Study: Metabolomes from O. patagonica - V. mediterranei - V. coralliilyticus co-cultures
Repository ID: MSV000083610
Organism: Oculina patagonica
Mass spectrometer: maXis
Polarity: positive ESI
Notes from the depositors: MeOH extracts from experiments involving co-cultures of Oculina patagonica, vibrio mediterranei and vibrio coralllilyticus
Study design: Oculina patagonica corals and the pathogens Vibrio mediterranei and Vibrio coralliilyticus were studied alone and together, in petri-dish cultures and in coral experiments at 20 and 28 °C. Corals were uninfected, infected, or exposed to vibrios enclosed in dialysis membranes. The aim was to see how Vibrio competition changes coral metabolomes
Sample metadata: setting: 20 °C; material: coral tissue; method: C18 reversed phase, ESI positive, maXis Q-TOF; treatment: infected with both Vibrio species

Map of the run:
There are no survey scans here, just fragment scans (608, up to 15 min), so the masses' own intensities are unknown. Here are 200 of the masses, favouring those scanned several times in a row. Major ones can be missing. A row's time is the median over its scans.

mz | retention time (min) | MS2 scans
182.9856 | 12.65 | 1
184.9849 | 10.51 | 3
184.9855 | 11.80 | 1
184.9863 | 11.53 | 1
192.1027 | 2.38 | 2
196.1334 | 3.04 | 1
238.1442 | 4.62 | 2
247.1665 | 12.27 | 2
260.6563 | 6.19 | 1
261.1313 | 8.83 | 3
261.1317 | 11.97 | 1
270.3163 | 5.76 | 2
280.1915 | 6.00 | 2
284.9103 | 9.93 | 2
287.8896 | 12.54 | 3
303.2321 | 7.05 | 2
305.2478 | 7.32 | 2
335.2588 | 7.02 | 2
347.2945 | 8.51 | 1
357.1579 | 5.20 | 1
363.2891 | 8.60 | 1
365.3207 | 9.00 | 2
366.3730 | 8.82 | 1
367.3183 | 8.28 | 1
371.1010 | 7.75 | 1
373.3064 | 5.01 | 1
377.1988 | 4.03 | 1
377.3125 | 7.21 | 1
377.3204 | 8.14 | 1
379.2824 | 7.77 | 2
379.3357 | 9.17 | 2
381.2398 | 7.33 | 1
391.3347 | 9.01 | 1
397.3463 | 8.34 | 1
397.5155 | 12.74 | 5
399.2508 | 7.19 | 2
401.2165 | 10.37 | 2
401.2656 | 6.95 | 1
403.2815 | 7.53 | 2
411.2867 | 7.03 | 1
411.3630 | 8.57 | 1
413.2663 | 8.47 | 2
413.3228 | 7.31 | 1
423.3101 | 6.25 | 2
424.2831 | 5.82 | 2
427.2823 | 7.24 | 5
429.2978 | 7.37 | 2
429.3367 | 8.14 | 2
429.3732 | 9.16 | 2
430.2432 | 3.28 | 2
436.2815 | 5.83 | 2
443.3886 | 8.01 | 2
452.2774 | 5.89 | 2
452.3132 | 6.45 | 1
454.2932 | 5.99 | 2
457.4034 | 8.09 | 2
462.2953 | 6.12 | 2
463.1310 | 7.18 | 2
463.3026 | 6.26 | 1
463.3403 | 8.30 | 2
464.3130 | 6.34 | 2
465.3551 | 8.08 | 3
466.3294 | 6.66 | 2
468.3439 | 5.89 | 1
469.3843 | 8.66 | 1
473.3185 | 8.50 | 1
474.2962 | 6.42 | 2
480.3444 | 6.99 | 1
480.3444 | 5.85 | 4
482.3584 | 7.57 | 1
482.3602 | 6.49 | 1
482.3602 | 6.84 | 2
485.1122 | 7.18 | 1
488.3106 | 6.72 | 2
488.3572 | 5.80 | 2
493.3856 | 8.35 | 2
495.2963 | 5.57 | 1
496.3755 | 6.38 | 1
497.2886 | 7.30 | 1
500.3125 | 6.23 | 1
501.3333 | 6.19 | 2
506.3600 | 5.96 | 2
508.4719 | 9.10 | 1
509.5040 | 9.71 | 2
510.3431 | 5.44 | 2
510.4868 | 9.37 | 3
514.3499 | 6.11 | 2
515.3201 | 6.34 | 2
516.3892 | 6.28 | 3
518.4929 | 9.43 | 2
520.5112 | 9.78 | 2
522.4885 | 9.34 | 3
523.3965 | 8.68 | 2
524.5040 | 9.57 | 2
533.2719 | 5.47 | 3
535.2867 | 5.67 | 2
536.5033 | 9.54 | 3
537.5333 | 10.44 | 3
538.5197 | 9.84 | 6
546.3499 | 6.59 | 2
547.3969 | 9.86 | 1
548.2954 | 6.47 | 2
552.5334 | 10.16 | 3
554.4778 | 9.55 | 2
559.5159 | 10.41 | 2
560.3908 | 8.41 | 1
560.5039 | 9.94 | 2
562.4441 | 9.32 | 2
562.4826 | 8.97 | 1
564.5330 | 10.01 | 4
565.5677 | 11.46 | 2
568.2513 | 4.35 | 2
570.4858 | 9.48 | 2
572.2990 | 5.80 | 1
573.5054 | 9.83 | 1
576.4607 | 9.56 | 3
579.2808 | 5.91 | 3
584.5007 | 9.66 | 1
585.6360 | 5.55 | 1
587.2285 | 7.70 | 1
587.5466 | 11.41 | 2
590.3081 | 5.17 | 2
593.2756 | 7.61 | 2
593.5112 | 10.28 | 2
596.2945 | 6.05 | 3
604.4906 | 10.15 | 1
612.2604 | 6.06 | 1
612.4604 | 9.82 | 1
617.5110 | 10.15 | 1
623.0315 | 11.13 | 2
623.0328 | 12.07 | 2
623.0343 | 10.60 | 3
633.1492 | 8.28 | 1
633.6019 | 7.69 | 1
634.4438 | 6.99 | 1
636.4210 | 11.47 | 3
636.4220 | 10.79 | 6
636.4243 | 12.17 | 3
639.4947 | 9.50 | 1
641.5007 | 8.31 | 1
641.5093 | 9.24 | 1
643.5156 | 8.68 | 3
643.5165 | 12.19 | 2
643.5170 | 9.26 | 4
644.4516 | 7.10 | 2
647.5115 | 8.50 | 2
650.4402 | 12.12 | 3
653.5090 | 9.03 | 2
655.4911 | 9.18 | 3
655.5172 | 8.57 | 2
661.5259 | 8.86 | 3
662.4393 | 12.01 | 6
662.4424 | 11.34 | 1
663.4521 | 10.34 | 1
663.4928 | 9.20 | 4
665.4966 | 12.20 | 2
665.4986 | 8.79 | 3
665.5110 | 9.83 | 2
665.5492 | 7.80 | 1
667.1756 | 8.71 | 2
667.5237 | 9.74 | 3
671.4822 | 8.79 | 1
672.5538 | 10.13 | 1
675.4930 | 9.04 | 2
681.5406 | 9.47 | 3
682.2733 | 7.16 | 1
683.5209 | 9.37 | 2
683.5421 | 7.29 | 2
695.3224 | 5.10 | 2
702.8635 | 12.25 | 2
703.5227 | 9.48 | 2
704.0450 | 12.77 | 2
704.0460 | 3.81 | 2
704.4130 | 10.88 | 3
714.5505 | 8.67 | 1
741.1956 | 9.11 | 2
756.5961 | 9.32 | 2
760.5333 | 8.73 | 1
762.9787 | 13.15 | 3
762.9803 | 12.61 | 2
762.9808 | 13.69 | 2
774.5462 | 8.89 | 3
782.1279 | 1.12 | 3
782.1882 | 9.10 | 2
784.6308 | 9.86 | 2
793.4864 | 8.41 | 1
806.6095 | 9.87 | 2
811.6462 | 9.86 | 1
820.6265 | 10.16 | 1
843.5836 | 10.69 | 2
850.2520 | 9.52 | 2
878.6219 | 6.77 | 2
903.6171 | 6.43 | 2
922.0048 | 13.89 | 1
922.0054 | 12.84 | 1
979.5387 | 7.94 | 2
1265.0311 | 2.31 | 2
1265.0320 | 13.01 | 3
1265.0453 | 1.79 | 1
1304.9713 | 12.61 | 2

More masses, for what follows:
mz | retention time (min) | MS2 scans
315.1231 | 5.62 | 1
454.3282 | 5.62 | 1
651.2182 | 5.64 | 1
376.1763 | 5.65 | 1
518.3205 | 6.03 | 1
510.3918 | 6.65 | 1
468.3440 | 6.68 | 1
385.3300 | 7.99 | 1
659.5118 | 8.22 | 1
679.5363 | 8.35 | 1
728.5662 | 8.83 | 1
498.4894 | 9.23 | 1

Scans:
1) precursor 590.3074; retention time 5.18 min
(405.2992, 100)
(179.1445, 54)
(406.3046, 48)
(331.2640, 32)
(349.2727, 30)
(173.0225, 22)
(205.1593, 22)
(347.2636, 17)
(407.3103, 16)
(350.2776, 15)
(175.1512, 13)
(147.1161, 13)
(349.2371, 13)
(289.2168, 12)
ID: A weak lead: PS 22:3, C28H48NO10P, [M+H]+. Estimated probability 0.58.
Assigned peaks:
  405.2992: C25H41O4+
  349.2727: C22H37O3+
  349.2371: C21H33O4+
  331.2640: C22H35O2+
  289.2168: C19H29O2+
  205.1593: C14H21O+
  179.1445: C12H19O+
  147.1161: C11H15+

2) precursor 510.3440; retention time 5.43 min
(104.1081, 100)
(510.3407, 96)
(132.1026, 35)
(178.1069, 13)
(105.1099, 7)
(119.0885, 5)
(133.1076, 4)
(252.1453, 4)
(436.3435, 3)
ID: [M+H]+ of C28H47NO7; probably LDGCC 18:4, CCC=CCC=CCC=CCC=CCCCCC(=O)OCC(O)COC(OCC[N+](C)(C)C)C(=O)[O-] or a near isomer. Estimated probability 0.74. Class: Fatty Acyls.
Assigned peaks:
  510.3407: precursor
  178.1069: C7H16NO4+
  132.1026: C6H14NO2+
  104.1081: C5H14NO+

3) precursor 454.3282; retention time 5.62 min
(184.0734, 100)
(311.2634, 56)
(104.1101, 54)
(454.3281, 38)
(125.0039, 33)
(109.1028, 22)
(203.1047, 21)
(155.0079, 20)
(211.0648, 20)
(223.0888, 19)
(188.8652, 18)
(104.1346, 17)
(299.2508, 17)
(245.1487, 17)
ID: Probably LPC O-14:0, C22H48NO6P, as [M+H]+. Some main peaks are unassigned, so the spectrum may be mixed.

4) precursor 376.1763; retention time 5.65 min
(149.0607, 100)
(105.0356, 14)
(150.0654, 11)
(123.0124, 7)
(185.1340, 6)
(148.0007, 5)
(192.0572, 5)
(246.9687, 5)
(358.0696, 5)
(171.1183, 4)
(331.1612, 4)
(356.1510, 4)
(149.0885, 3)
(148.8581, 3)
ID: Best structure, with high confidence: Triethylene glycol dibenzoate, O=C(OCCOCCOCCOC(=O)c1ccccc1)c1ccccc1 (C20H22O6, [M+NH4]+). Estimated probability 0.93. Class: Benzene and substituted derivatives.
Assigned peaks:
  185.1340: C14H17+
  171.1183: C13H15+
  149.0607: C9H9O2+ (*CCOC(=O)c1ccccc1)
Possible structures for C20H22O6 [M+NH4]+ (probability):
  Triethylene glycol dibenzoate, O=C(OCCOCCOCCOC(=O)c1ccccc1)c1ccccc1: 93%
  none of these: 7%

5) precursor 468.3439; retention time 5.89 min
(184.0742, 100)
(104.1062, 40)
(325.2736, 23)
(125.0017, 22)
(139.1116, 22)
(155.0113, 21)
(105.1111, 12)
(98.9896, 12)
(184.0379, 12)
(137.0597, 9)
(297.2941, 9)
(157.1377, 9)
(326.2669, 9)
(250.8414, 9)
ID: A weak lead: LPC O-15:0, C23H50NO6P, [M+H]+. Estimated probability 0.58.
Assigned peaks:
  325.2736: C20H37O3+
  184.0742: C5H15NO4P+
  155.0113: C3H8O5P+
  139.1116: C9H15O+
  137.0597: C8H9O2+
  104.1062: C5H14NO+

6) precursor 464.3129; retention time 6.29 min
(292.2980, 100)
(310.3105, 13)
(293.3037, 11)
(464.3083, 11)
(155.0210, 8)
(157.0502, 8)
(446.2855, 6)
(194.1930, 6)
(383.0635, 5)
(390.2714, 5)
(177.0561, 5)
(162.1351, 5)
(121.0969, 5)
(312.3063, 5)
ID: Probably LPE O-18:2, C23H46NO6P, as [M+H]+. Estimated probability 0.75.
Assigned peaks:
  310.3105: C20H40NO+
  292.2980: C20H38N+
  177.0561: C10H9O3+

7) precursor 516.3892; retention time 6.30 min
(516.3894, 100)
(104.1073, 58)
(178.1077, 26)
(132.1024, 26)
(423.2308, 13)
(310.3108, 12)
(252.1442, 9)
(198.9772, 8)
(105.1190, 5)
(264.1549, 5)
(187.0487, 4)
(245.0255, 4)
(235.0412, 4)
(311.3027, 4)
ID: [M+H]+ of C28H53NO7; probably LDGCC 18:1, CCCCCCCCC=CCCCCCCCC(=O)OCC(O)COC(OCC[N+](C)(C)C)C(=O)[O-] or a near isomer. Estimated probability 0.75.
Assigned peaks:
  516.3894: precursor
  310.3108: C20H40NO+
  252.1442: C10H22NO6+
  178.1077: C7H16NO4+
  132.1024: C6H14NO2+
  104.1073: C5H14NO+
Possible structures for C28H53NO7 [M+H]+ (probability):
  LDGCC 18:1, CCCCCCCCC=CCCCCCCCC(=O)OCC(O)COC(OCC[N+](C)(C)C)C(=O)[O-]: 20%
  none of these: 80%

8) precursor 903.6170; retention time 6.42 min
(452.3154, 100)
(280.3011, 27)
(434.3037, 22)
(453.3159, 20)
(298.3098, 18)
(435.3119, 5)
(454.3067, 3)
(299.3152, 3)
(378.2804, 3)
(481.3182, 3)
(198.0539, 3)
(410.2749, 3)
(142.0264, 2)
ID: A weak lead: LPE O-17:1, C22H46NO6P, [2M+H]+. This ion alone may not settle the call. Estimated probability 0.53.
Assigned peaks:
  298.3098: C19H40NO+
  280.3011: C19H38N+

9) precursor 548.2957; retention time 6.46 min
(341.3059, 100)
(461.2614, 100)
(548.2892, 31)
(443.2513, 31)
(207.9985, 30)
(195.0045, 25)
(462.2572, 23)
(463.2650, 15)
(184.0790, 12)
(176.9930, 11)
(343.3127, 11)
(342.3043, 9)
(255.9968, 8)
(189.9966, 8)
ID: A weak lead: LPS 18:0, C24H48NO9P, [M+Na]+. Estimated probability 0.55.
Assigned peaks:
  462.2572: C20H42NNaO7P+ (C4H6O2 lost)
  461.2614: C21H43NaO7P+ (C3H5NO2 lost)
  341.3059: C21H41O3+
  207.9985: C3H8NNaO6P+
  176.9930: C3H7NaO5P+

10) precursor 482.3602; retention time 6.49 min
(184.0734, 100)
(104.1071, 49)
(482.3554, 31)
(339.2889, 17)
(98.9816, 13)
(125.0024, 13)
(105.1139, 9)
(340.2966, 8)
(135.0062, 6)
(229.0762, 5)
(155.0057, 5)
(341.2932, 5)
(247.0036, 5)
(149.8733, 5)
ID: Probably LPC O-16:0, C24H52NO6P, as [M+H]+. This scan alone may not settle the call. Estimated probability 0.70.
Assigned peaks:
  482.3554: precursor
  339.2889: C21H39O3+
  184.0734: C5H15NO4P+
  104.1071: C5H14NO+

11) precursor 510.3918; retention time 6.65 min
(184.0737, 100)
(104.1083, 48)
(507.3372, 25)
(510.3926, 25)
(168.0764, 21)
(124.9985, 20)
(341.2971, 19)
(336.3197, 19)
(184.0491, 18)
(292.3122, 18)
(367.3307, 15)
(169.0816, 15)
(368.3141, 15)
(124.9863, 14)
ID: A weak lead: LPC O-18:0, C26H56NO6P, [M+H]+.

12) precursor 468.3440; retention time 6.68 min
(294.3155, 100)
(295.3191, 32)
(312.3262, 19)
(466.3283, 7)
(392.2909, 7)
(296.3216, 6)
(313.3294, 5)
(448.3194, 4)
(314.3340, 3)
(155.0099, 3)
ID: Probably LPE O-18:0, C23H50NO6P, as [M+H]+. Estimated probability 0.89.
Assigned peaks:
  392.2909: C20H43NO4P+ (C3H8O2 lost)
  312.3262: C20H42NO+
  294.3155: C20H40N+

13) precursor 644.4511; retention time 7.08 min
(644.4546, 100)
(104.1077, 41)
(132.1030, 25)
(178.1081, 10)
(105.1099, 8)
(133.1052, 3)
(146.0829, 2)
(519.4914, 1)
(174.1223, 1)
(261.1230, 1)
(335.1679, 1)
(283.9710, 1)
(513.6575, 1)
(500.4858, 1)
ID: [M+H]+ of C38H61NO7; probably CCC=CCC=CCC=CCC=CCC=CCC=CCC=CCCCCCC(=O)OCC(O)COC(OCC[N+](C)(C)C)C(=O)[O-] or a near isomer. Estimated probability 0.71.
Assigned peaks:
  644.4546: precursor
  178.1081: C7H16NO4+
  132.1030: C6H14NO2+
  104.1077: C5H14NO+

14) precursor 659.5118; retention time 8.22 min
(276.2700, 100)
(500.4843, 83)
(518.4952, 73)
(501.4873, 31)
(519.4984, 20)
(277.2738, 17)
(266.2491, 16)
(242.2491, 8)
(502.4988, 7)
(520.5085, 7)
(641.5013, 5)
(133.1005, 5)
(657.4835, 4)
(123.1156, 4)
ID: Probably PE-Cer 34:2;O2, C36H71N2O6P, as [M+H]+. Estimated probability 0.75.
Assigned peaks:
  641.5013: C36H70N2O5P+ (H2O lost)
  520.5085: C34H66NO2+
  518.4952: C34H64NO2+
  502.4988: C34H64NO+
  500.4843: C34H62NO+
  276.2700: C19H34N+
  266.2491: C17H32NO+
  242.2491: C15H32NO+
  133.1005: C10H13+
  123.1156: C9H15+

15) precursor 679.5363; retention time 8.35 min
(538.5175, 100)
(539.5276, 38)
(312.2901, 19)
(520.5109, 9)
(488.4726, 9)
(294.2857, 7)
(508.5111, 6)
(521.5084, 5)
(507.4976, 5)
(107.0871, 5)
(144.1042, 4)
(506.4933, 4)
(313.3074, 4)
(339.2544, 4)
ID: A weak lead: PE-Cer 34:0;O3, C36H75N2O7P, [M+H]+. Estimated probability 0.58.
Assigned peaks:
  538.5175: C34H68NO3+
  520.5109: C34H66NO2+
  508.5111: C33H66NO2+
  506.4933: C33H64NO2+
  312.2901: C19H38NO2+

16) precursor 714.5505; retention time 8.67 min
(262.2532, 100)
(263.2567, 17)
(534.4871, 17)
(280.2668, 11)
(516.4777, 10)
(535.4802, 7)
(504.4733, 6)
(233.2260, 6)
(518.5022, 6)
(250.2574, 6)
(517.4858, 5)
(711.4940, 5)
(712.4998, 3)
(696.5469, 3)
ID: A weak lead: HexCer 34:2;O3, C40H75NO9, [M+H]+. Estimated probability 0.94.
Assigned peaks:
  534.4871: C34H64NO3+
  516.4777: C34H62NO2+
  262.2532: C18H32N+
  233.2260: C17H29+

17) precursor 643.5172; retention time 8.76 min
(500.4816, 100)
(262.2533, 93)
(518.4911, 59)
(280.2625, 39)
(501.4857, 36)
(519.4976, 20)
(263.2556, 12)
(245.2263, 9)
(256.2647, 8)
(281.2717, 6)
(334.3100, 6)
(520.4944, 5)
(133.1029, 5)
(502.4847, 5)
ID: [M+H]+ of C36H71N2O5P; a weak lead is CCCCCCCCCC=CCCC=CC(O)C(COP(=O)(O)CCN)NC(=O)CCCCCCCCCCCCCCC or something close to it. Estimated probability 0.51. Class: Sphingolipids.
Assigned peaks:
  518.4911: C34H64NO2+
  500.4816: C34H62NO+
  334.3100: C22H40NO+
  280.2625: C18H34NO+
  262.2533: C18H32N+
  256.2647: C16H34NO+
  245.2263: C18H29+
Possible structures for C36H71N2O5P [M+H]+ (probability):
  CCCCCCCCCC=CCCC=CC(O)C(COP(=O)(O)CCN)NC(=O)CCCCCCCCCCCCCCC: 26%
  none of these: 74%

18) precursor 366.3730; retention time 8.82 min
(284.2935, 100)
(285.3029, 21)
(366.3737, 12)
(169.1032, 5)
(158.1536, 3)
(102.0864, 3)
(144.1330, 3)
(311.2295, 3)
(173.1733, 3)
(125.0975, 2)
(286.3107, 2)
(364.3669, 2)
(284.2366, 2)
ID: [M+H]+ of C24H47NO; probably N-cyclohexyloctadecanamide, CCCCCCCCCCCCCCCCCC(=O)NC1CCCCC1 or a near isomer. Estimated probability 0.76.
Assigned peaks:
  284.2935: C18H38NO+ (C6H10 lost)

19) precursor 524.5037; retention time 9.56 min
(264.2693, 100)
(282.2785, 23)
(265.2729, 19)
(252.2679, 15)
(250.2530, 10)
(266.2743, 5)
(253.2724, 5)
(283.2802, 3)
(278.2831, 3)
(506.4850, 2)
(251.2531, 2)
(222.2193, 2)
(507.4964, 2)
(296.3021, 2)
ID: The fragments point to ceramide: Cer 18:1;O2/15:0, C33H65NO3, [M+H]+.
Assigned peaks:
  282.2785: C18H36NO+
  264.2693: C18H34N+
  252.2679: C17H34N+
  250.2530: C17H32N+

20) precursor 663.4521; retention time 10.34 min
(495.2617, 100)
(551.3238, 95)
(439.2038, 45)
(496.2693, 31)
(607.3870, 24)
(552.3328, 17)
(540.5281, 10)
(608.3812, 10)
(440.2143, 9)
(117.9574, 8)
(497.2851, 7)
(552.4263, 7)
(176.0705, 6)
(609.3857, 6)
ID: [M+H]+ of C42H63O4P, probably Tris(2,4-di-tert-butylphenyl)phosphate, CC(C)(C)c1ccc(OP(=O)(Oc2ccc(C(C)(C)C)cc2C(C)(C)C)Oc2ccc(C(C)(C)C)cc2C(C)(C)C)c(C(C)(C)C)c1.

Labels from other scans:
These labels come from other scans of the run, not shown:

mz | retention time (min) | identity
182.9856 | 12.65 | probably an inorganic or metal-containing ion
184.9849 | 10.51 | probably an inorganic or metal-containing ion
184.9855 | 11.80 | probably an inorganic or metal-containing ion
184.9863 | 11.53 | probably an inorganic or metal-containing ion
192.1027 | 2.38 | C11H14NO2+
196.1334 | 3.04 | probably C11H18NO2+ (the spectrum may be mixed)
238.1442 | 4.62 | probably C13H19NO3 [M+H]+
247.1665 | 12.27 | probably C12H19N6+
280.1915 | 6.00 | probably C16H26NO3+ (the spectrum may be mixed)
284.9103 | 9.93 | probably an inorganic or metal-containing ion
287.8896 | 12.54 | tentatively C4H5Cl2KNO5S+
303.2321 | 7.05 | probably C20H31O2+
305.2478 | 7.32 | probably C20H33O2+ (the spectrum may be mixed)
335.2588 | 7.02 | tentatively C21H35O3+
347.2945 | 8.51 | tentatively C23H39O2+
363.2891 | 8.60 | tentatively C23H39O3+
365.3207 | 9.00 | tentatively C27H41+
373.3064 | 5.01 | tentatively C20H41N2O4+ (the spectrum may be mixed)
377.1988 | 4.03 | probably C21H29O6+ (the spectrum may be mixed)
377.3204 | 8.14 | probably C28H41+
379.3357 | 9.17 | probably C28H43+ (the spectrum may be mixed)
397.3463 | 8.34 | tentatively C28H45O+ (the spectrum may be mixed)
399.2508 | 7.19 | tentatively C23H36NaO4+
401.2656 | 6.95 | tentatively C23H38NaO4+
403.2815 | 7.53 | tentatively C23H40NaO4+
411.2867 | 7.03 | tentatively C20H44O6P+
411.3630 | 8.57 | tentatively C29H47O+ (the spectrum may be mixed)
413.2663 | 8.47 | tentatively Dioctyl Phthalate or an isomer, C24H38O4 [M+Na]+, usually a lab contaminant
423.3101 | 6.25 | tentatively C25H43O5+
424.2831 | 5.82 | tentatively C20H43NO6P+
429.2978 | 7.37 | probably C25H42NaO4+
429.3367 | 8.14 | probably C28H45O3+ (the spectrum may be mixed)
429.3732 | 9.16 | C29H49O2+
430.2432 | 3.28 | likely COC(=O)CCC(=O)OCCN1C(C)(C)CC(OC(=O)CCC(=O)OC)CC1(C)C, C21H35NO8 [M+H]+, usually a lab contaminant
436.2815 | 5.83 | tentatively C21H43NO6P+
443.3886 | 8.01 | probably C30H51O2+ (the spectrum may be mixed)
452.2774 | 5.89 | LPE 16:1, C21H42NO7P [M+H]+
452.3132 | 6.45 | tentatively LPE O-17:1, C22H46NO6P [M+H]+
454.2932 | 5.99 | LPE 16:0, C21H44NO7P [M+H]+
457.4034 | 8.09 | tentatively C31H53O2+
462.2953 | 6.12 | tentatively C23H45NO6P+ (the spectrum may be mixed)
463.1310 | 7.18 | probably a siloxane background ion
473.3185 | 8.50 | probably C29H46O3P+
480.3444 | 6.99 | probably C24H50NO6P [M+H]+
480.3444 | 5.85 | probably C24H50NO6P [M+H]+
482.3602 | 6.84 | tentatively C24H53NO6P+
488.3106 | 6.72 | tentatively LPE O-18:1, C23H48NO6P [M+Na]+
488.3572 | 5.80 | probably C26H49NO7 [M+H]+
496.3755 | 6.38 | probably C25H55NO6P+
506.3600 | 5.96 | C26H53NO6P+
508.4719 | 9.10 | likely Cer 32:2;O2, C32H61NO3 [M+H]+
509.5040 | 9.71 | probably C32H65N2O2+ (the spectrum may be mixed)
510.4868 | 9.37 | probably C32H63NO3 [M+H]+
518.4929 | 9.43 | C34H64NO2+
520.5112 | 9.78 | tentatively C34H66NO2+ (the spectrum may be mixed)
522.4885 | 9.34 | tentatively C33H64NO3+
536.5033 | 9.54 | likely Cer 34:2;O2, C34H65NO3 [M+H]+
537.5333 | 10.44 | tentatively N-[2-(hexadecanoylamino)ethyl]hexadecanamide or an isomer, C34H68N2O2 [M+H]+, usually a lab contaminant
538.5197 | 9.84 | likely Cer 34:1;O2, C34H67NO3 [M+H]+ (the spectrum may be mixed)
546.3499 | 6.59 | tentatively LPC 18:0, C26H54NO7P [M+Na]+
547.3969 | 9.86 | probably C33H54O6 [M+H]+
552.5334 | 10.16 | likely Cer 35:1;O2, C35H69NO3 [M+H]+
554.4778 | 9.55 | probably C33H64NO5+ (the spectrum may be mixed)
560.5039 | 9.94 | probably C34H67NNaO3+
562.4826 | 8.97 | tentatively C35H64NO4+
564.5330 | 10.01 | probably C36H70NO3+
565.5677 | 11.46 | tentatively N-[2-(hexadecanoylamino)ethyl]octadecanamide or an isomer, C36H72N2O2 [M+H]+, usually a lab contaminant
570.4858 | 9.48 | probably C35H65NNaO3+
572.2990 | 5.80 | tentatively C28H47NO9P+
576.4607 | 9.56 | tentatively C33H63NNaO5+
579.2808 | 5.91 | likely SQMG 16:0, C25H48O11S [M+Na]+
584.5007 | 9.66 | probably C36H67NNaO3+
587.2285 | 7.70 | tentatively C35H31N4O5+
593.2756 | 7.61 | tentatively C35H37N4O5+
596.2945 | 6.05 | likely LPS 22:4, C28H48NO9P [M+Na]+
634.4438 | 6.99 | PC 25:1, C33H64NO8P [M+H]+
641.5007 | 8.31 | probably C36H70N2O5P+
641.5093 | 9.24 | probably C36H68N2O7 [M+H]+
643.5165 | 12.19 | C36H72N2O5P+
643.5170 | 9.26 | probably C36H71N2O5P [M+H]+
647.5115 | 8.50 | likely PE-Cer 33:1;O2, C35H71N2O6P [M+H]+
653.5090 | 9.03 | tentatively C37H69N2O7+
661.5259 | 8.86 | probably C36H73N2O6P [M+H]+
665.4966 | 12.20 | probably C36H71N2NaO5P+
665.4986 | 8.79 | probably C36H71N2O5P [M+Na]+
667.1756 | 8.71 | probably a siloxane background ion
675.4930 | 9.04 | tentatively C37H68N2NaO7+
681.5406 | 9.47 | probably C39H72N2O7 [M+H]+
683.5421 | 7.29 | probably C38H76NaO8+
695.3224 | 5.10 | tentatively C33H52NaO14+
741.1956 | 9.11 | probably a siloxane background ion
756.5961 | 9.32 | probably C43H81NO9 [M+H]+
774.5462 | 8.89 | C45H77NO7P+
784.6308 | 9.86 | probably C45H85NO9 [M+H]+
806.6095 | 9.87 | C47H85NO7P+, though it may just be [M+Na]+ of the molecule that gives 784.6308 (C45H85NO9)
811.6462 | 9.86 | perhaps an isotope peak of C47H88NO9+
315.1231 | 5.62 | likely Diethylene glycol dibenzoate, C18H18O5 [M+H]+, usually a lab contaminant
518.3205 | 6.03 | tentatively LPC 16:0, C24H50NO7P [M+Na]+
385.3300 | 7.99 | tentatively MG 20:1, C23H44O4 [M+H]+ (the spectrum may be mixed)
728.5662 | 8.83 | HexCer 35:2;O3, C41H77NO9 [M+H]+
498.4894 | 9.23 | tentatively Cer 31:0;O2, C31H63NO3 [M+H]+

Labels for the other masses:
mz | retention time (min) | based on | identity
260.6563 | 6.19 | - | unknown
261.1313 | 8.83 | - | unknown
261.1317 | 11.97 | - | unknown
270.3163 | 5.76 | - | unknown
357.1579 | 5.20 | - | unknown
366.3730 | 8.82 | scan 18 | likely N-cyclohexyloctadecanamide or an isomer, C24H47NO [M+H]+, usually a lab contaminant
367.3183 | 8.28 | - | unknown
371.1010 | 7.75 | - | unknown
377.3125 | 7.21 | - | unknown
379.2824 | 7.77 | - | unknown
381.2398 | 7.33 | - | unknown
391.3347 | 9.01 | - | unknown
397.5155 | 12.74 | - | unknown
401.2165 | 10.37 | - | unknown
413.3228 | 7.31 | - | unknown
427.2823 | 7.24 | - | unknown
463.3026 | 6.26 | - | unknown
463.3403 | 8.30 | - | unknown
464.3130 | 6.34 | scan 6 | likely LPE O-18:2, C23H46NO6P [M+H]+
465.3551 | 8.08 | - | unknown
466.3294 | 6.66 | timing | probably [M+H]+ of the molecule that gives 488.3106 (tentatively LPE O-18:1)
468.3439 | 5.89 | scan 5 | tentatively LPC O-15:0, C23H50NO6P [M+H]+
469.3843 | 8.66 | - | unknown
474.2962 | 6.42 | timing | probably [M+Na]+ of the molecule that gives 452.3132 (tentatively LPE O-17:1)
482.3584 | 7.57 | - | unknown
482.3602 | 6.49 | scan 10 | likely LPC O-16:0, C24H52NO6P [M+H]+
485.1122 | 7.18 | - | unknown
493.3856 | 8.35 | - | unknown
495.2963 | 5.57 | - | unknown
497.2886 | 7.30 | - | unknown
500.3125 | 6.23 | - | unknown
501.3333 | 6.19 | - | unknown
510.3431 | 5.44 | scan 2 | likely LDGCC 18:4 or an isomer, C28H47NO7 [M+H]+
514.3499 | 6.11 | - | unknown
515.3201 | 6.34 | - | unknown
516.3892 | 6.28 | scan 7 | likely LDGCC 18:1 or an isomer, C28H53NO7 [M+H]+
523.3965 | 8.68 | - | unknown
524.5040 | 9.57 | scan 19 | Cer 18:1;O2/15:0, C33H65NO3 [M+H]+
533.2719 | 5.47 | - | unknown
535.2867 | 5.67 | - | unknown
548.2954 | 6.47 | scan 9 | tentatively LPS 18:0, C24H48NO9P [M+Na]+
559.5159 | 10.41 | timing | probably [M+Na]+ of the molecule that gives 537.5333 (tentatively N-[2-(hexadecanoylamino)ethyl]hexadecanamide or an isomer), usually a lab contaminant
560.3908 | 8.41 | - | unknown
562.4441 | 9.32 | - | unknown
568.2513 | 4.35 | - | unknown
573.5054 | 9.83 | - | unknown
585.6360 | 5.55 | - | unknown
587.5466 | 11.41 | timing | probably [M+Na]+ of the molecule that gives 565.5677 (tentatively N-[2-(hexadecanoylamino)ethyl]octadecanamide or an isomer), usually a lab contaminant
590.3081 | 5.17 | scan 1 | tentatively PS 22:3, C28H48NO10P [M+H]+
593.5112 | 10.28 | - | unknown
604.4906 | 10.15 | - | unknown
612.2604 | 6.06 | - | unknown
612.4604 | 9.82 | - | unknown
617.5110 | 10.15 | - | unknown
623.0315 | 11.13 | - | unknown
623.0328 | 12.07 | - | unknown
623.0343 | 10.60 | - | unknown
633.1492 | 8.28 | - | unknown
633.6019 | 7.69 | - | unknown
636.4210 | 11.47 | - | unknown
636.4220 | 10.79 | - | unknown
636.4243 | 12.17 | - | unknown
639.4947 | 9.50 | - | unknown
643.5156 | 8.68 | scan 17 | tentatively CCCCCCCCCC=CCCC=CC(O)C(COP(=O)(O)CCN)NC(=O)CCCCCCCCCCCCCCC or an isomer, C36H71N2O5P [M+H]+
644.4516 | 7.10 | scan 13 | likely CCC=CCC=CCC=CCC=CCC=CCC=CCC=CCCCCCC(=O)OCC(O)COC(OCC[N+](C)(C)C)C(=O)[O-] or an isomer, C38H61NO7 [M+H]+
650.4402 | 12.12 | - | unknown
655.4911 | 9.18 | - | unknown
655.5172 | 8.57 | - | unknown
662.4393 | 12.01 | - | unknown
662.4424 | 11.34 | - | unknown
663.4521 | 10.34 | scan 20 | likely Tris(2,4-di-tert-butylphenyl)phosphate, C42H63O4P [M+H]+, usually a lab contaminant
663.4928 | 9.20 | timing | probably [M+Na]+ of the molecule that gives 641.5093 (C36H68N2O7)
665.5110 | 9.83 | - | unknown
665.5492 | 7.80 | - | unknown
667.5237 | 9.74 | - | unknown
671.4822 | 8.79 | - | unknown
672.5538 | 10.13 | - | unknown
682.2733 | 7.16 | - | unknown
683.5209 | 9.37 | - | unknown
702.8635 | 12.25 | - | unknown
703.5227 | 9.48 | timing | probably [M+Na]+ of the molecule that gives 681.5406 (C39H72N2O7)
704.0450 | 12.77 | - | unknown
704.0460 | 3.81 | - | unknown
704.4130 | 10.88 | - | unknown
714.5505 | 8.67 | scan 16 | tentatively HexCer 34:2;O3, C40H75NO9 [M+H]+
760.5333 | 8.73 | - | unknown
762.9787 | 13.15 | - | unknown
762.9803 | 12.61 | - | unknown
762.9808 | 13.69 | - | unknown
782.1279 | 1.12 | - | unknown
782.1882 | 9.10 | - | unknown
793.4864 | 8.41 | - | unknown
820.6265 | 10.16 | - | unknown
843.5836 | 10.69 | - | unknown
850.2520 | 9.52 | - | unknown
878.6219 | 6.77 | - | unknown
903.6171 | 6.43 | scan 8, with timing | probably [2M+H]+ of the molecule that gives 452.3132 (tentatively LPE O-17:1)
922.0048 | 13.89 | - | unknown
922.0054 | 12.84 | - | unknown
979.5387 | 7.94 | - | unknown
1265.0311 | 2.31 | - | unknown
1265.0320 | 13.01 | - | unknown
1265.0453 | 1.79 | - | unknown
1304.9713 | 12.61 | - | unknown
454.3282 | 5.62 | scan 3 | likely LPC O-14:0, C22H48NO6P [M+H]+ (the spectrum may be mixed)
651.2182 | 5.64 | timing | probably [2M+Na]+ of the molecule that gives 315.1231 (likely Diethylene glycol dibenzoate), usually a lab contaminant
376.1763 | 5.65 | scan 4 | Triethylene glycol dibenzoate, C20H22O6 [M+NH4]+, usually a lab contaminant
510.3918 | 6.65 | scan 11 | tentatively LPC O-18:0, C26H56NO6P [M+H]+
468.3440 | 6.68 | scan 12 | likely LPE O-18:0, C23H50NO6P [M+H]+
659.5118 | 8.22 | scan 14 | likely PE-Cer 34:2;O2, C36H71N2O6P [M+H]+
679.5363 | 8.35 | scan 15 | tentatively PE-Cer 34:0;O3, C36H75N2O7P [M+H]+

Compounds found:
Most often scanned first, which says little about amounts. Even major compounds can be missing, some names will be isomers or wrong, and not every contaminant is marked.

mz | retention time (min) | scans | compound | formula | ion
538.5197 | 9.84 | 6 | likely Cer 34:1;O2 (the spectrum may be mixed) | C34H67NO3 | [M+H]+
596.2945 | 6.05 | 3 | likely LPS 22:4 | C28H48NO9P | [M+Na]+
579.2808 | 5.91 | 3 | likely SQMG 16:0 | C25H48O11S | [M+Na]+
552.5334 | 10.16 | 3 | likely Cer 35:1;O2 | C35H69NO3 | [M+H]+
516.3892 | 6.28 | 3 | likely LDGCC 18:1 or an isomer | C28H53NO7 | [M+H]+
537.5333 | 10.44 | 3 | tentatively N-[2-(hexadecanoylamino)ethyl]hexadecanamide or an isomer, usually a lab contaminant | C34H68N2O2 | [M+H]+
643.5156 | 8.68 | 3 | tentatively CCCCCCCCCC=CCCC=CC(O)C(COP(=O)(O)CCN)NC(=O)CCCCCCCCCCCCCCC or an isomer | C36H71N2O5P | [M+H]+
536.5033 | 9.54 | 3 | likely Cer 34:2;O2 | C34H65NO3 | [M+H]+
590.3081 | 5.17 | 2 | tentatively PS 22:3 | C28H48NO10P | [M+H]+
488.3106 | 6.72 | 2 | tentatively LPE O-18:1 | C23H48NO6P | [M+Na]+
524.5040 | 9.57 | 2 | Cer 18:1;O2/15:0 | C33H65NO3 | [M+H]+
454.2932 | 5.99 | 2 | LPE 16:0 | C21H44NO7P | [M+H]+
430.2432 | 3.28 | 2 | likely COC(=O)CCC(=O)OCCN1C(C)(C)CC(OC(=O)CCC(=O)OC)CC1(C)C, usually a lab contaminant | C21H35NO8 | [M+H]+
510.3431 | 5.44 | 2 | likely LDGCC 18:4 or an isomer | C28H47NO7 | [M+H]+
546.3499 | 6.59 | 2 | tentatively LPC 18:0 | C26H54NO7P | [M+Na]+
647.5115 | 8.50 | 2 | likely PE-Cer 33:1;O2 | C35H71N2O6P | [M+H]+
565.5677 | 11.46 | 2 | tentatively N-[2-(hexadecanoylamino)ethyl]octadecanamide or an isomer, usually a lab contaminant | C36H72N2O2 | [M+H]+
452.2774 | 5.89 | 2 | LPE 16:1 | C21H42NO7P | [M+H]+
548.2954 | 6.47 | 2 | tentatively LPS 18:0 | C24H48NO9P | [M+Na]+
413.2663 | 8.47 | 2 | tentatively Dioctyl Phthalate or an isomer, usually a lab contaminant | C24H38O4 | [M+Na]+
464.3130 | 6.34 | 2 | likely LPE O-18:2 | C23H46NO6P | [M+H]+
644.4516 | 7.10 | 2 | likely CCC=CCC=CCC=CCC=CCC=CCC=CCC=CCCCCCC(=O)OCC(O)COC(OCC[N+](C)(C)C)C(=O)[O-] or an isomer | C38H61NO7 | [M+H]+
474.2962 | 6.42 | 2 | tentatively LPE O-17:1 | C22H46NO6P | probably [M+Na]+
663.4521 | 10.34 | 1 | likely Tris(2,4-di-tert-butylphenyl)phosphate, usually a lab contaminant | C42H63O4P | [M+H]+
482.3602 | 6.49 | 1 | likely LPC O-16:0 | C24H52NO6P | [M+H]+
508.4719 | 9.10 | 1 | likely Cer 32:2;O2 | C32H61NO3 | [M+H]+
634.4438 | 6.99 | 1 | PC 25:1 | C33H64NO8P | [M+H]+
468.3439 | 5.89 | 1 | tentatively LPC O-15:0 | C23H50NO6P | [M+H]+
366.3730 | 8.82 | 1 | likely N-cyclohexyloctadecanamide or an isomer, usually a lab contaminant | C24H47NO | [M+H]+
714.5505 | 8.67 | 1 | tentatively HexCer 34:2;O3 | C40H75NO9 | [M+H]+
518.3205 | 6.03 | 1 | tentatively LPC 16:0 | C24H50NO7P | [M+Na]+
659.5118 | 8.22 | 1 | likely PE-Cer 34:2;O2 | C36H71N2O6P | [M+H]+
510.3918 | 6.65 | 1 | tentatively LPC O-18:0 | C26H56NO6P | [M+H]+
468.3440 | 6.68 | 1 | likely LPE O-18:0 | C23H50NO6P | [M+H]+
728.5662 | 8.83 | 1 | HexCer 35:2;O3 | C41H77NO9 | [M+H]+
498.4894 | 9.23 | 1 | tentatively Cer 31:0;O2 | C31H63NO3 | [M+H]+
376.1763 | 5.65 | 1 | Triethylene glycol dibenzoate, usually a lab contaminant | C20H22O6 | [M+NH4]+
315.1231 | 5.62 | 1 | likely Diethylene glycol dibenzoate, usually a lab contaminant | C18H18O5 | [M+H]+
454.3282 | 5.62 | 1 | likely LPC O-14:0 (the spectrum may be mixed) | C22H48NO6P | [M+H]+
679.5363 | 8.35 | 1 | tentatively PE-Cer 34:0;O3 | C36H75N2O7P | [M+H]+
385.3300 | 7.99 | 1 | tentatively MG 20:1 (the spectrum may be mixed) | C23H44O4 | [M+H]+